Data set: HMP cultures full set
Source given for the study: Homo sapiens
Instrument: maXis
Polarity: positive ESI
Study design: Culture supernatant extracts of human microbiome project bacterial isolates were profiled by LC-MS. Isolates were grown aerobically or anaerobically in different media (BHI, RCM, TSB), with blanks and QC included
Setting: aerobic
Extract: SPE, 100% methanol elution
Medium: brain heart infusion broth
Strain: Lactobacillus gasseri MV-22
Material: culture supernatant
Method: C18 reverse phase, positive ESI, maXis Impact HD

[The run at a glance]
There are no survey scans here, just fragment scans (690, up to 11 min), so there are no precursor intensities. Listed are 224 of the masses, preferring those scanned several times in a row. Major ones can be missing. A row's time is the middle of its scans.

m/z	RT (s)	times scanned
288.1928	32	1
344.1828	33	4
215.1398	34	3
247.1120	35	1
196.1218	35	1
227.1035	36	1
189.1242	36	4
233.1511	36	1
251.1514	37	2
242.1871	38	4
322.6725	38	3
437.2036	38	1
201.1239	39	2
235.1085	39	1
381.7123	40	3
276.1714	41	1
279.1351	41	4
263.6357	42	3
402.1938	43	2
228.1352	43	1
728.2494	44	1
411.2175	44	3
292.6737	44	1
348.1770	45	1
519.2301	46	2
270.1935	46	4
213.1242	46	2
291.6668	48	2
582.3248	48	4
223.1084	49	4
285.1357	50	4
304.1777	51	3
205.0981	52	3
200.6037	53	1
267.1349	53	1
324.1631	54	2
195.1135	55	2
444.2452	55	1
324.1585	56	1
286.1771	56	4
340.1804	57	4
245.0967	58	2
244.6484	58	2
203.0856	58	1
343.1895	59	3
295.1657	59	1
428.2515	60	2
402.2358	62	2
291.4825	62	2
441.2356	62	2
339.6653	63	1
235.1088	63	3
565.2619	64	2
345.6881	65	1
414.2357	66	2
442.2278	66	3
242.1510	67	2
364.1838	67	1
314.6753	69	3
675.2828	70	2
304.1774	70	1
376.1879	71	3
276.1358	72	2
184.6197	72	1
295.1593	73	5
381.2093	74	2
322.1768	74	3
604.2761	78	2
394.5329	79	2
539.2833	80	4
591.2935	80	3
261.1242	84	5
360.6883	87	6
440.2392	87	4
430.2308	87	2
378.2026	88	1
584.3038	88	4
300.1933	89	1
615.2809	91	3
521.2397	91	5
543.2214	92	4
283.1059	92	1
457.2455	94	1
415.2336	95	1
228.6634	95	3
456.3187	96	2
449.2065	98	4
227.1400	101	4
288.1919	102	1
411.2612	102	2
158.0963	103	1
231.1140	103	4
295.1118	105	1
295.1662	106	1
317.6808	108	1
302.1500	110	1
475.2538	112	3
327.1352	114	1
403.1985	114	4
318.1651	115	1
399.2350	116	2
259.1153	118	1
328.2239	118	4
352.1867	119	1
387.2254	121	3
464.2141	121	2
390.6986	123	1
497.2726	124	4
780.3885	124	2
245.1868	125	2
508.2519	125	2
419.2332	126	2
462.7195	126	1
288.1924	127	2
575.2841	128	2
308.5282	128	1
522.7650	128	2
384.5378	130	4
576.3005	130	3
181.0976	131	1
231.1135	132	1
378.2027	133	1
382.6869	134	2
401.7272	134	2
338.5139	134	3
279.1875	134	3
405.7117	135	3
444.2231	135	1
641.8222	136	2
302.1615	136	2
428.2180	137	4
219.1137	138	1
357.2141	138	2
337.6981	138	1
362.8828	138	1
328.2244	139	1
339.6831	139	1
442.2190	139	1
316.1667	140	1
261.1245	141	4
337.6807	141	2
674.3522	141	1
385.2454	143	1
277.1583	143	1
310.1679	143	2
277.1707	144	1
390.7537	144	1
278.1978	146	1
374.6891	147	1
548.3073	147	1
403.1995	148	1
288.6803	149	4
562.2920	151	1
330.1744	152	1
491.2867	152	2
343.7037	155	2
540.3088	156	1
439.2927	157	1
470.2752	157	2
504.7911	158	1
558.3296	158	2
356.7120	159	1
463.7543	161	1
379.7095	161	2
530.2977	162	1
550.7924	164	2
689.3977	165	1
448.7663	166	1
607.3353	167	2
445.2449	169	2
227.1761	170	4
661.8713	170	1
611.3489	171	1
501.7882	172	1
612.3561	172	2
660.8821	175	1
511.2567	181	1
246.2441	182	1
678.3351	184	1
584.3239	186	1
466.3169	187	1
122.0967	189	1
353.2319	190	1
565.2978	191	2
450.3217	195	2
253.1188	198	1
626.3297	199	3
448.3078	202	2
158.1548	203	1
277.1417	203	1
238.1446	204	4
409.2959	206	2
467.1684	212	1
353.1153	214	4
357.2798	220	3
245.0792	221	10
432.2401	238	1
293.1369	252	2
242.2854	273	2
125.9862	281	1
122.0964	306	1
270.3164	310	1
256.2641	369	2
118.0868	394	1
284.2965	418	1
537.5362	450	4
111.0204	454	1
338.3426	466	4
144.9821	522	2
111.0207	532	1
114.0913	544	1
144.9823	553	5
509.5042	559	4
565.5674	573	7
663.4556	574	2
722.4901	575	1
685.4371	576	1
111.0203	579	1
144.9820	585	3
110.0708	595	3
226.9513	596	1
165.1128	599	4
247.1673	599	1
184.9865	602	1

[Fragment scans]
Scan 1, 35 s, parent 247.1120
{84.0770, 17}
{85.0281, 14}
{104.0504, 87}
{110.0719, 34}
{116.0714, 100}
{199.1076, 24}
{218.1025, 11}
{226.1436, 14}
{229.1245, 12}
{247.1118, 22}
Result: Likely Methionylproline, CSCCC(N)C(=O)N1CCCC1C(=O)O or a close isomer (C10H18N2O3S, [M+H]+). A better scan would help confirm this. Confidence 0.71.
Peak assignments:
85.0281: C4H5O2+
104.0504: C7H6N+
116.0714: C5H10NO2+
199.1076: C9H15N2O3+ loss of CH4S
247.1118: C10H19N2O3S+ precursor

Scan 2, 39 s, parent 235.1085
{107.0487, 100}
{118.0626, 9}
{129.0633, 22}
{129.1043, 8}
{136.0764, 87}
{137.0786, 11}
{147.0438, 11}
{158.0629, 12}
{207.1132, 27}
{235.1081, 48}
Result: [M+H]+ of C12H14N2O3; a weak lead is cyclo(L-Tyr-Ala), CC1NC(=O)C(Cc2ccc(O)cc2)NC1=O or something close to it. Confidence 0.63. Likely class: Carboxylic acids and derivatives.
Peak assignments:
107.0487: C7H7O+
136.0764: C8H10NO+ loss of C4H5NO2
147.0438: C9H7O2+ loss of C3H8N2O
207.1132: C11H15N2O2+ loss of CO
235.1081: C12H15N2O3+ precursor

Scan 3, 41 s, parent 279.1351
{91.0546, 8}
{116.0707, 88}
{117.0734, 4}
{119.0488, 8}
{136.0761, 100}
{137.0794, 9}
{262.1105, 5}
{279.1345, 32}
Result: C14H18N2O4, seen as [M+H]+. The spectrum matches tyrosyl-proline, NC(Cc1ccc(O)cc1)C(=O)N1CCCC1C(=O)O (MSI level 2).
Peak assignments:
91.0546: C7H7+ benzyl/tropylium
116.0707: C5H10NO2+
119.0488: C8H7O+
136.0761: C8H10NO+ tyrosine immonium
279.1345: C14H19N2O4+ precursor

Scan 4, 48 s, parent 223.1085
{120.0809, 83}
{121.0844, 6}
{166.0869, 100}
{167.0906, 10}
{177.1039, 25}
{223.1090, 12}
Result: Putatively Glycyl-L-phenylalanine (C11H14N2O3, [M+H]+): NCC(=O)NC(Cc1ccccc1)C(=O)O.
Peak assignments:
120.0809: C8H10N+ phenylalanine immonium
166.0869: C9H12NO2+ loss of C2H3NO
223.1090: C11H15N2O3+ precursor

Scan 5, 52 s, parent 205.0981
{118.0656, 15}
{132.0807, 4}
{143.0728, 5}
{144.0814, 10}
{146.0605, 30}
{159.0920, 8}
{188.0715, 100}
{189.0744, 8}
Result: [M+H]+, C11H12N2O2, NC(Cc1c[nH]c2ccccc12)C(=O)O, Tryptophan [level 2] Ambiguous: O=C(O)CNCc1c[nH]c2ccccc12 fits too.
Peak assignments:
118.0656: C8H8N+ loss of C3H5NO2
132.0807: C9H10N+ loss of C2H3NO2
144.0814: C10H10N+ loss of CH3NO2
146.0605: C9H8NO+ loss of C2H5NO
159.0920: C10H11N2+ loss of CH2O2
188.0715: C11H10NO2+ loss of NH3

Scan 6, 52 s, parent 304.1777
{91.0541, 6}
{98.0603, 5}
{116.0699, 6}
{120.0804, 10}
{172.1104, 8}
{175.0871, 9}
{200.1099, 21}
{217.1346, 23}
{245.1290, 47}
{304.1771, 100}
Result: Likely N=C(N)NCCCC1NC(=O)C(Cc2ccccc2)NC1=O or a close isomer (C15H21N5O2, [M+H]+). Confidence 0.74.
Peak assignments:
91.0541: C7H7+
98.0603: C5H8NO+
116.0699: C5H10NO2+
120.0804: C8H10N+
172.1104: C12H14N+
175.0871: C10H11N2O+
217.1346: C13H17N2O+ loss of C2H5N3O
245.1290: C14H17N2O2+ loss of CH5N3
304.1771: C15H22N5O2+ precursor

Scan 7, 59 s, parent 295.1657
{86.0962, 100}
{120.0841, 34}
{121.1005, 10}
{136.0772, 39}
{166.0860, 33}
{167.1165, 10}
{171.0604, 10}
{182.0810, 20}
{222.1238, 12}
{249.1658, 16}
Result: [M+H]+ of C15H22N2O4; a weak lead is H-Leu-Tyr-OH, CC(C)CC(N)C(=O)NC(Cc1ccc(O)cc1)C(=O)O or something close to it. Confidence 0.58.
Peak assignments:
86.0962: C5H12N+
121.1005: C9H13+
166.0860: C9H12NO2+
167.1165: C9H15N2O+
182.0810: C9H12NO3+
222.1238: C13H18O3+•

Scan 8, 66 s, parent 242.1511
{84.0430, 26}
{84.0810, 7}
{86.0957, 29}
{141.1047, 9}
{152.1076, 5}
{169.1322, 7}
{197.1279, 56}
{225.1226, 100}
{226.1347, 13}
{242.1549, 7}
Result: [M+H]+ of C11H19N3O3; a weak lead is CC(C)CC1NC(=O)C(CCC(N)=O)NC1=O or something close to it. Confidence 0.61.
Peak assignments:
84.0430: C4H6NO+
84.0810: C5H10N+
86.0957: C5H12N+
152.1076: C9H14NO+ loss of C2H6N2O2
169.1322: C9H17N2O+ loss of C2H3NO2
197.1279: C10H17N2O2+ loss of CH3NO
225.1226: C11H17N2O3+ loss of NH3

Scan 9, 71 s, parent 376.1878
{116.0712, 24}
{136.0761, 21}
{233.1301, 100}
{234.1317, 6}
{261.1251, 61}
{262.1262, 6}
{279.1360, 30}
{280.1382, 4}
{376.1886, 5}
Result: Likely Pro-Tyr-Pro, O=C(NC(Cc1ccc(O)cc1)C(=O)N1CCCC1C(=O)O)C1CCCN1 or a close isomer (C19H25N3O5, [M+H]+). Confidence 0.73.
Peak assignments:
116.0712: C5H10NO2+
136.0761: C8H10NO+
233.1301: C18H17+
261.1251: C17H15N3+•
279.1360: C17H17N3O+•
376.1886: C19H26N3O5+ precursor

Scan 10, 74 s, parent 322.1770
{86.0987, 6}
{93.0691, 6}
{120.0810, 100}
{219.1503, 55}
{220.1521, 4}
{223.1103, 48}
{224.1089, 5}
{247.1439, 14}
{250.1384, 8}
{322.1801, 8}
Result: Likely Val-Phe-Gly, CC(C)C(N)C(=O)NC(Cc1ccccc1)C(=O)NCC(=O)O or a close isomer (C16H23N3O4, [M+H]+). Confidence 0.77.
Peak assignments:
93.0691: C7H9+
120.0810: C8H10N+
223.1103: C14H13N3+•
247.1439: C14H19N2O2+ loss of C2H5NO2

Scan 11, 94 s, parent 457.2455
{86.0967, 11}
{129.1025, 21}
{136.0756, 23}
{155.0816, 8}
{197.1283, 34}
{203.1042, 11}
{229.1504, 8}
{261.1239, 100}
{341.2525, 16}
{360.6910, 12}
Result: [M+H]+ of C24H32N4O5; a weak lead is Mabetailiamide, CC(C)C1NC(=O)C2CCCN2C(=O)C(Cc2ccc(O)cc2)NC(=O)C2CCCN2C1=O or something close to it. Confidence 0.52.
Peak assignments:
86.0967: C5H12N+
129.1025: C6H13N2O+
136.0756: C8H10NO+
155.0816: C7H11N2O2+
197.1283: C10H17N2O2+
203.1042: C11H13N3O+•
261.1239: C14H17N2O3+

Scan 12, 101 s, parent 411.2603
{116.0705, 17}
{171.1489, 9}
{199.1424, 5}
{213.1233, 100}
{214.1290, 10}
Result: Likely CC(C)C(N)C(=O)NC(C(=O)N1CCCC1C(=O)N1CCCC1C(=O)O)C(C)C or a close isomer (C20H34N4O5, [M+H]+). Confidence 0.75.
Peak assignments:
116.0705: C5H10NO2+
171.1489: C9H19N2O+
199.1424: C10H19N2O2+
213.1233: C10H17N2O3+

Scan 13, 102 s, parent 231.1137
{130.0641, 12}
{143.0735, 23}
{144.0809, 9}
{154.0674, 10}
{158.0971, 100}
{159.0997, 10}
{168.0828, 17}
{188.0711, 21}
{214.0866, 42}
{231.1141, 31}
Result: C13H14N2O2, seen as [M+H]+. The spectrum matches Tetrahydroharman-3-carboxylic acid, CC1NC(C(=O)O)Cc2c1[nH]c1ccccc21 (MSI level 2).
Peak assignments:
130.0641: C9H8N+ indolylmethyl (quinolinium)
143.0735: C10H9N+•
144.0809: C10H10N+ loss of C3H5NO2
158.0971: C11H12N+ loss of C2H3NO2
188.0711: C11H10NO2+ loss of C2H5N
214.0866: C13H12NO2+ loss of NH3
231.1141: C13H15N2O2+ precursor

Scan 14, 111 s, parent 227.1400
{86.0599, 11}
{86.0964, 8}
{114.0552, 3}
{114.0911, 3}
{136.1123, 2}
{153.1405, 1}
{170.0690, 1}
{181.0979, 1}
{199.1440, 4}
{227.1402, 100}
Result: Neutral formula C11H18N2O3 ([M+H]+); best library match cyclo(L-Leu-L-4-Hyp), SMILES N12CC(O)CC1C(=O)NC(CC(C)C)C2=O. No standard was run, so an isomer is possible.
Peak assignments:
86.0599: C4H8NO+
86.0964: C5H12N+
114.0552: C5H8NO2+
114.0911: C6H12NO+
136.1123: C9H14N+ loss of C2H5NO3
199.1440: C10H19N2O2+ loss of CO
227.1402: C11H19N2O3+ precursor

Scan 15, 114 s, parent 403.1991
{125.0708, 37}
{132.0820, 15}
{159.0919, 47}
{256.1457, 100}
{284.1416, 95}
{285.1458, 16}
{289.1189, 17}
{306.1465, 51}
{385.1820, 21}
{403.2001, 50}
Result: [M+H]+ of C20H26N4O5; a weak lead is CC(O)C(NC(=O)C(Cc1c[nH]c2ccccc12)NC(=O)C1CCCN1)C(=O)O or something close to it. Confidence 0.65.
Peak assignments:
125.0708: C6H9N2O+
159.0919: C10H11N2+
284.1416: C18H20O3+•
289.1189: C15H17N2O4+
403.2001: C20H27N4O5+ precursor

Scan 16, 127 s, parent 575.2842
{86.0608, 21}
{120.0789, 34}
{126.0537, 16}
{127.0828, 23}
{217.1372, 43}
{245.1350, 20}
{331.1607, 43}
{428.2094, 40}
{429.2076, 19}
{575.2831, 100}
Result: [M+H]+ of C27H38N6O8; a weak lead is NC(=O)CCC(NC(=O)C1CCCN1C(=O)C1CCCN1C(=O)C(N)Cc1ccccc1)C(=O)NC(CO)C(=O)O or something close to it. A better scan would help confirm this. Confidence 0.68.
Peak assignments:
86.0608: C4H8NO+
126.0537: C6H8NO2+
245.1350: C8H17N6O3+
331.1607: C13H23N4O6+
429.2076: C17H29N6O7+
575.2831: C27H39N6O8+ precursor

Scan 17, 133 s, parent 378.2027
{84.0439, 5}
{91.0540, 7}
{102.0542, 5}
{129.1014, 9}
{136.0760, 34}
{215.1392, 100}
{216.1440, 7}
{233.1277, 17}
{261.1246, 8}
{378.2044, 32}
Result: [M+H]+ of C19H27N3O5; a weak lead is Tyr-Pro-Val, CC(C)C(NC(=O)C1CCCN1C(=O)C(N)Cc1ccc(O)cc1)C(=O)O or something close to it. Confidence 0.70.
Peak assignments:
84.0439: C4H6NO+
91.0540: C7H7+
102.0542: C4H8NO2+
129.1014: C6H13N2O+
136.0760: C8H10NO+
215.1392: C10H19N2O3+
233.1277: C13H17N2O2+
378.2044: C19H28N3O5+ precursor

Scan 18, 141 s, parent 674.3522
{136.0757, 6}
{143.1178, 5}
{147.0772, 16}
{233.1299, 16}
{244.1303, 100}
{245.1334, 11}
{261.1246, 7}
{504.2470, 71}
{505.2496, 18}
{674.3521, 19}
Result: [M+H]+ of C32H47N7O9; a weak lead is CC(N)C(=O)NC(C(=O)N1CCCC1C(=O)NC(Cc1ccc(O)cc1)C(=O)N1CCCC1C(=O)NC(CCC(N)=O)C(=O)O)C(C)C or something close to it. Confidence 0.51.
Peak assignments:
136.0757: C8H10NO+
143.1178: C7H15N2O+
147.0772: C5H11N2O3+
674.3521: C32H48N7O9+ precursor

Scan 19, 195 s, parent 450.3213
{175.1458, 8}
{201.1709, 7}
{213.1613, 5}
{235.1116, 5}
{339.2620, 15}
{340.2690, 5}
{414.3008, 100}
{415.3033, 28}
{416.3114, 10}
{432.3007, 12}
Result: Likely Glycohyodeoxycholic acid, CC(CCC(=O)NCC(=O)O)C1CCC2C3CC(O)C4CC(O)CCC4(C)C3CCC12C or a close isomer (C26H43NO5, [M+H]+). Confidence 0.89. Likely class: Steroids and steroid derivatives.
Peak assignments:
235.1116: C17H15O+
414.3008: C26H40NO3+ loss of 2 H2O

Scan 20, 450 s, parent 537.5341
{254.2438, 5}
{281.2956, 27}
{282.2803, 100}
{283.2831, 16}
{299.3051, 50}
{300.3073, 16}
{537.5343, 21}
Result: [M+H]+ of C34H68N2O2; a weak lead is N-[2-(hexadecanoylamino)ethyl]hexadecanamide, CCCCCCCCCCCCCCCC(=O)NCCNC(=O)CCCCCCCCCCCCCCC or something close to it. Confidence 0.67. Likely class: Fatty Acyls.
Peak assignments:
281.2956: C18H37N2+
282.2803: C18H36NO+
299.3051: C18H39N2O+
537.5343: C34H69N2O2+ precursor

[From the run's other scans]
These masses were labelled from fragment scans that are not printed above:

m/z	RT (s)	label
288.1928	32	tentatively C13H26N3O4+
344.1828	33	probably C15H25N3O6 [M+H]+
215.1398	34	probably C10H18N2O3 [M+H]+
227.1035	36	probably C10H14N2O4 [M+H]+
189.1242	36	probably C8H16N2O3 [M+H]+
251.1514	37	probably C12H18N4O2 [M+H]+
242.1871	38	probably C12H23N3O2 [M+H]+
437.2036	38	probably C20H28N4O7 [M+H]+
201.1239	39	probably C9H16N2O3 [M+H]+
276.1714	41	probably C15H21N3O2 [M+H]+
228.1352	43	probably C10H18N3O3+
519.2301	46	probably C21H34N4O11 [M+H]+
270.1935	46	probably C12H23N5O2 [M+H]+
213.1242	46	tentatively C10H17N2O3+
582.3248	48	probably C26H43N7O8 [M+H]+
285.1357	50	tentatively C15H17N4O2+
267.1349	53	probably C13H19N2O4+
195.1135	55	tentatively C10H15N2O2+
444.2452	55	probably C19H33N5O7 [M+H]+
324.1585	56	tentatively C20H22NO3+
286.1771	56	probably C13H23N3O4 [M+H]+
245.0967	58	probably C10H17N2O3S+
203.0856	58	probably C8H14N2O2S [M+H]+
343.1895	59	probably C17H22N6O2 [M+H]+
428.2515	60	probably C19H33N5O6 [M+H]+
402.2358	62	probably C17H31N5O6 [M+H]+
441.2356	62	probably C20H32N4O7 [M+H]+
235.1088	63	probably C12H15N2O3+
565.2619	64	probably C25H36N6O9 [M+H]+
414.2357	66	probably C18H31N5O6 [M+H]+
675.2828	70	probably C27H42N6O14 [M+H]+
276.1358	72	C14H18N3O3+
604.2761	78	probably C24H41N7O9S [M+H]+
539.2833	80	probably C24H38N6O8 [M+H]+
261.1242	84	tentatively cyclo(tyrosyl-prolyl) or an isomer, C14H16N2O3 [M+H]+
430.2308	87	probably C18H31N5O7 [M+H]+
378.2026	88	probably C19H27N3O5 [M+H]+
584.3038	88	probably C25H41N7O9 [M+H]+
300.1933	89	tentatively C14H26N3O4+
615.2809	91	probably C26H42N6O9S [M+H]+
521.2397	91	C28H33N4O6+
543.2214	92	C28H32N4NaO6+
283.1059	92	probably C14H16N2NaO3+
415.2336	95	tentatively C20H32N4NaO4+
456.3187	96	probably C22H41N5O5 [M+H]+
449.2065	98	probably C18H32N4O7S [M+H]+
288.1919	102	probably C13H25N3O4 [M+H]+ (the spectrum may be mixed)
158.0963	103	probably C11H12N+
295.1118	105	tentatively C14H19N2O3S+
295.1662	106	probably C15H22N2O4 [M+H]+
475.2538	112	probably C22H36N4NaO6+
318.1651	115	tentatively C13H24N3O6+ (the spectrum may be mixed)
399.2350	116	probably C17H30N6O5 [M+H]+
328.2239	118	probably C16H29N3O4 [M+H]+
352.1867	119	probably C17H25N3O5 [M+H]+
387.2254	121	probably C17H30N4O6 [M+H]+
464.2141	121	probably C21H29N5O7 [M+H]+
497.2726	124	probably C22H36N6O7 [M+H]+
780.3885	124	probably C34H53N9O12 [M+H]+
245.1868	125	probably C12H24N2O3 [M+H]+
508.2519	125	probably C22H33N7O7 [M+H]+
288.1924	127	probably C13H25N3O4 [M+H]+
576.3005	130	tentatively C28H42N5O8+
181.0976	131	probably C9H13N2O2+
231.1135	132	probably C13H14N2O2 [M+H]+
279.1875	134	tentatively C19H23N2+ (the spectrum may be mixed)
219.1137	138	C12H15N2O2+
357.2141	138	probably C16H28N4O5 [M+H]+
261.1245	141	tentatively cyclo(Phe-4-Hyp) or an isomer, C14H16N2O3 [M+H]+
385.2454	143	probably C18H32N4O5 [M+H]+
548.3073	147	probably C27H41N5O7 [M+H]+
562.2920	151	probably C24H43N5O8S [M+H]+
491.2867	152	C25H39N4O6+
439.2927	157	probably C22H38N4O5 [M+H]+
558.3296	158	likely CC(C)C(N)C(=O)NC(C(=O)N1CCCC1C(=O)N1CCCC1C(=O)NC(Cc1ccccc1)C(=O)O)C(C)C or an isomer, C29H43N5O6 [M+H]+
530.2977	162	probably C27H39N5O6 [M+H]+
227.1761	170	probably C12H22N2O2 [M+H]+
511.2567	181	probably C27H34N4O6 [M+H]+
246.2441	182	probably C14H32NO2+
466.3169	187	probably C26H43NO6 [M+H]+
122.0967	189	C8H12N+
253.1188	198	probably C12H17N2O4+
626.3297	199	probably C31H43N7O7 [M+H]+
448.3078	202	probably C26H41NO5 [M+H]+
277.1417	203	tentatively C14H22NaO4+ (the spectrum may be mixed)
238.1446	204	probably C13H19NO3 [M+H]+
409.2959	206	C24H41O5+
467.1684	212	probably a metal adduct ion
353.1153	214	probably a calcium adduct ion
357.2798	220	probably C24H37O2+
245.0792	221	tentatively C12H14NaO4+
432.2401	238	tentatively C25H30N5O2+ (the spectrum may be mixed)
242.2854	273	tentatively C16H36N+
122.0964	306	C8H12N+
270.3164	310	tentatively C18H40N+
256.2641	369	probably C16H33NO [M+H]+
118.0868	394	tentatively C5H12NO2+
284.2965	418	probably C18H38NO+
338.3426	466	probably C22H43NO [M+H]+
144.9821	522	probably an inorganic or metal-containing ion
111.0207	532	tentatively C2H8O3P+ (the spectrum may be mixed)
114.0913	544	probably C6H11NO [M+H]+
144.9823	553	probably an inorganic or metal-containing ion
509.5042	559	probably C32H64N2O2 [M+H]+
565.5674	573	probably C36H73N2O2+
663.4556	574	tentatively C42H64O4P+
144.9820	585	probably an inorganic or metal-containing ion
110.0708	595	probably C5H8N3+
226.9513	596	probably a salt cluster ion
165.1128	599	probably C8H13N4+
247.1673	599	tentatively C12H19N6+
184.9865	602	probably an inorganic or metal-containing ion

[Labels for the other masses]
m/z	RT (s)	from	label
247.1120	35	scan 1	likely Methionylproline or an isomer, C10H18N2O3S [M+H]+
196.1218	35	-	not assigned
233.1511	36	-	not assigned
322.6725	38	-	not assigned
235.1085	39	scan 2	tentatively cyclo(L-Tyr-Ala) or an isomer, C12H14N2O3 [M+H]+
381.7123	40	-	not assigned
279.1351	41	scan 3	putatively tyrosyl-proline, C14H18N2O4 [M+H]+
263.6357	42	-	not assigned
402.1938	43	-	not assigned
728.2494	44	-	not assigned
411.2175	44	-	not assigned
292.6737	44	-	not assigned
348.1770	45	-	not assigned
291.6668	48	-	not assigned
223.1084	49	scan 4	putatively Glycyl-L-phenylalanine, C11H14N2O3 [M+H]+
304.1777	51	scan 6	likely N=C(N)NCCCC1NC(=O)C(Cc2ccccc2)NC1=O or an isomer, C15H21N5O2 [M+H]+
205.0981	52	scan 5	putatively Tryptophan or an isomer, C11H12N2O2 [M+H]+
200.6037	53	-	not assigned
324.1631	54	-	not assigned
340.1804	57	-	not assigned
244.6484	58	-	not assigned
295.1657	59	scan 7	tentatively H-Leu-Tyr-OH or an isomer, C15H22N2O4 [M+H]+
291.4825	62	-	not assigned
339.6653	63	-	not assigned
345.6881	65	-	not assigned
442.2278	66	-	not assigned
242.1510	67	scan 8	tentatively CC(C)CC1NC(=O)C(CCC(N)=O)NC1=O or an isomer, C11H19N3O3 [M+H]+
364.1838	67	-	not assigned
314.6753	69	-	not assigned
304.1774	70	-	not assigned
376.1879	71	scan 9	likely Pro-Tyr-Pro or an isomer, C19H25N3O5 [M+H]+
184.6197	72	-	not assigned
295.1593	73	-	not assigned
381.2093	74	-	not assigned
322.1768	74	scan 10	likely Val-Phe-Gly or an isomer, C16H23N3O4 [M+H]+
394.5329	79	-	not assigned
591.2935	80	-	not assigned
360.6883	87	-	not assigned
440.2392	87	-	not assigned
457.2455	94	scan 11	tentatively Mabetailiamide or an isomer, C24H32N4O5 [M+H]+
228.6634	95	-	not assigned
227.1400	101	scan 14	putatively cyclo(L-Leu-L-4-Hyp) or an isomer, C11H18N2O3 [M+H]+
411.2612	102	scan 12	likely CC(C)C(N)C(=O)NC(C(=O)N1CCCC1C(=O)N1CCCC1C(=O)O)C(C)C or an isomer, C20H34N4O5 [M+H]+
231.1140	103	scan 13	putatively Tetrahydroharman-3-carboxylic acid, C13H14N2O2 [M+H]+
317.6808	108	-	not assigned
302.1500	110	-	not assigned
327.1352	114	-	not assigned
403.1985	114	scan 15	tentatively CC(O)C(NC(=O)C(Cc1c[nH]c2ccccc12)NC(=O)C1CCCN1)C(=O)O or an isomer, C20H26N4O5 [M+H]+
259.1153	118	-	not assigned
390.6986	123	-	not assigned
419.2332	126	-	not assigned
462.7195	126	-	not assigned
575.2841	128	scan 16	tentatively NC(=O)CCC(NC(=O)C1CCCN1C(=O)C1CCCN1C(=O)C(N)Cc1ccccc1)C(=O)NC(CO)C(=O)O or an isomer, C27H38N6O8 [M+H]+
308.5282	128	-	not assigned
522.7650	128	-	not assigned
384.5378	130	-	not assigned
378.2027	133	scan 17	tentatively Tyr-Pro-Val or an isomer, C19H27N3O5 [M+H]+
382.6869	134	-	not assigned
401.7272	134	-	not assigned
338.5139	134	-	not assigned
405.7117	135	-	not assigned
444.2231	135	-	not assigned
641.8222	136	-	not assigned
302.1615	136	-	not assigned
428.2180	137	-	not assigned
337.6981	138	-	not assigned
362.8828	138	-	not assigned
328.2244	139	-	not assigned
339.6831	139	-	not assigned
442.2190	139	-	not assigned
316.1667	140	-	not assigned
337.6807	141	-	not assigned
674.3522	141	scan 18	tentatively CC(N)C(=O)NC(C(=O)N1CCCC1C(=O)NC(Cc1ccc(O)cc1)C(=O)N1CCCC1C(=O)NC(CCC(N)=O)C(=O)O)C(C)C or an isomer, C32H47N7O9 [M+H]+
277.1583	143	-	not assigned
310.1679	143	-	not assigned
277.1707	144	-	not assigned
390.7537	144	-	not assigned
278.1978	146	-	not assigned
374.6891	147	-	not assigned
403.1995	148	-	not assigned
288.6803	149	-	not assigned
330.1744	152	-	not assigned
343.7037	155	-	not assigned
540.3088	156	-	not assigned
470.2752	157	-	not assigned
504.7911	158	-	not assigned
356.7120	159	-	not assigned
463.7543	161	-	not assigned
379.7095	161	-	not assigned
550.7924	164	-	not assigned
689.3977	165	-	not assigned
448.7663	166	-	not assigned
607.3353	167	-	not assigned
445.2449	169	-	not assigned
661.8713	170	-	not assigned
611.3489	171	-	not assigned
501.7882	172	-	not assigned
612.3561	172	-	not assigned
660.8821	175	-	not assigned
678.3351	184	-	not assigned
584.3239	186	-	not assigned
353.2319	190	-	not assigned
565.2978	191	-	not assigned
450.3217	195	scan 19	likely Glycohyodeoxycholic acid or an isomer, C26H43NO5 [M+H]+
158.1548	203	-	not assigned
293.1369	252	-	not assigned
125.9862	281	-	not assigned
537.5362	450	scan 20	tentatively N-[2-(hexadecanoylamino)ethyl]hexadecanamide or an isomer, C34H68N2O2 [M+H]+, usually a lab contaminant
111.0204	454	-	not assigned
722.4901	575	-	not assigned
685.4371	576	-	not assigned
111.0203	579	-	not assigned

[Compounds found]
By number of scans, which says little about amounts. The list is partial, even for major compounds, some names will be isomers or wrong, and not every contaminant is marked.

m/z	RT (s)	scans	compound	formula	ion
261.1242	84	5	tentatively cyclo(tyrosyl-prolyl) or an isomer	C14H16N2O3	[M+H]+
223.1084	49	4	putatively Glycyl-L-phenylalanine	C11H14N2O3	[M+H]+
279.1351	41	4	putatively tyrosyl-proline	C14H18N2O4	[M+H]+
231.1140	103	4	putatively Tetrahydroharman-3-carboxylic acid	C13H14N2O2	[M+H]+
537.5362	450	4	tentatively N-[2-(hexadecanoylamino)ethyl]hexadecanamide or an isomer, usually a lab contaminant	C34H68N2O2	[M+H]+
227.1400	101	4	putatively cyclo(L-Leu-L-4-Hyp) or an isomer	C11H18N2O3	[M+H]+
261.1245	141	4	tentatively cyclo(Phe-4-Hyp) or an isomer	C14H16N2O3	[M+H]+
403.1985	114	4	tentatively CC(O)C(NC(=O)C(Cc1c[nH]c2ccccc12)NC(=O)C1CCCN1)C(=O)O or an isomer	C20H26N4O5	[M+H]+
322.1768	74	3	likely Val-Phe-Gly or an isomer	C16H23N3O4	[M+H]+
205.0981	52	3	putatively Tryptophan or an isomer	C11H12N2O2	[M+H]+
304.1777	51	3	likely N=C(N)NCCCC1NC(=O)C(Cc2ccccc2)NC1=O or an isomer	C15H21N5O2	[M+H]+
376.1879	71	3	likely Pro-Tyr-Pro or an isomer	C19H25N3O5	[M+H]+
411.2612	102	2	likely CC(C)C(N)C(=O)NC(C(=O)N1CCCC1C(=O)N1CCCC1C(=O)O)C(C)C or an isomer	C20H34N4O5	[M+H]+
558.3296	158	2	likely CC(C)C(N)C(=O)NC(C(=O)N1CCCC1C(=O)N1CCCC1C(=O)NC(Cc1ccccc1)C(=O)O)C(C)C or an isomer	C29H43N5O6	[M+H]+
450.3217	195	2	likely Glycohyodeoxycholic acid or an isomer	C26H43NO5	[M+H]+
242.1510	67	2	tentatively CC(C)CC1NC(=O)C(CCC(N)=O)NC1=O or an isomer	C11H19N3O3	[M+H]+
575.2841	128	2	tentatively NC(=O)CCC(NC(=O)C1CCCN1C(=O)C1CCCN1C(=O)C(N)Cc1ccccc1)C(=O)NC(CO)C(=O)O or an isomer	C27H38N6O8	[M+H]+
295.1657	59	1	tentatively H-Leu-Tyr-OH or an isomer	C15H22N2O4	[M+H]+
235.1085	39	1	tentatively cyclo(L-Tyr-Ala) or an isomer	C12H14N2O3	[M+H]+
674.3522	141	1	tentatively CC(N)C(=O)NC(C(=O)N1CCCC1C(=O)NC(Cc1ccc(O)cc1)C(=O)N1CCCC1C(=O)NC(CCC(N)=O)C(=O)O)C(C)C or an isomer	C32H47N7O9	[M+H]+
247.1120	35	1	likely Methionylproline or an isomer	C10H18N2O3S	[M+H]+
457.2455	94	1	tentatively Mabetailiamide or an isomer	C24H32N4O5	[M+H]+
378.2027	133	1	tentatively Tyr-Pro-Val or an isomer	C19H27N3O5	[M+H]+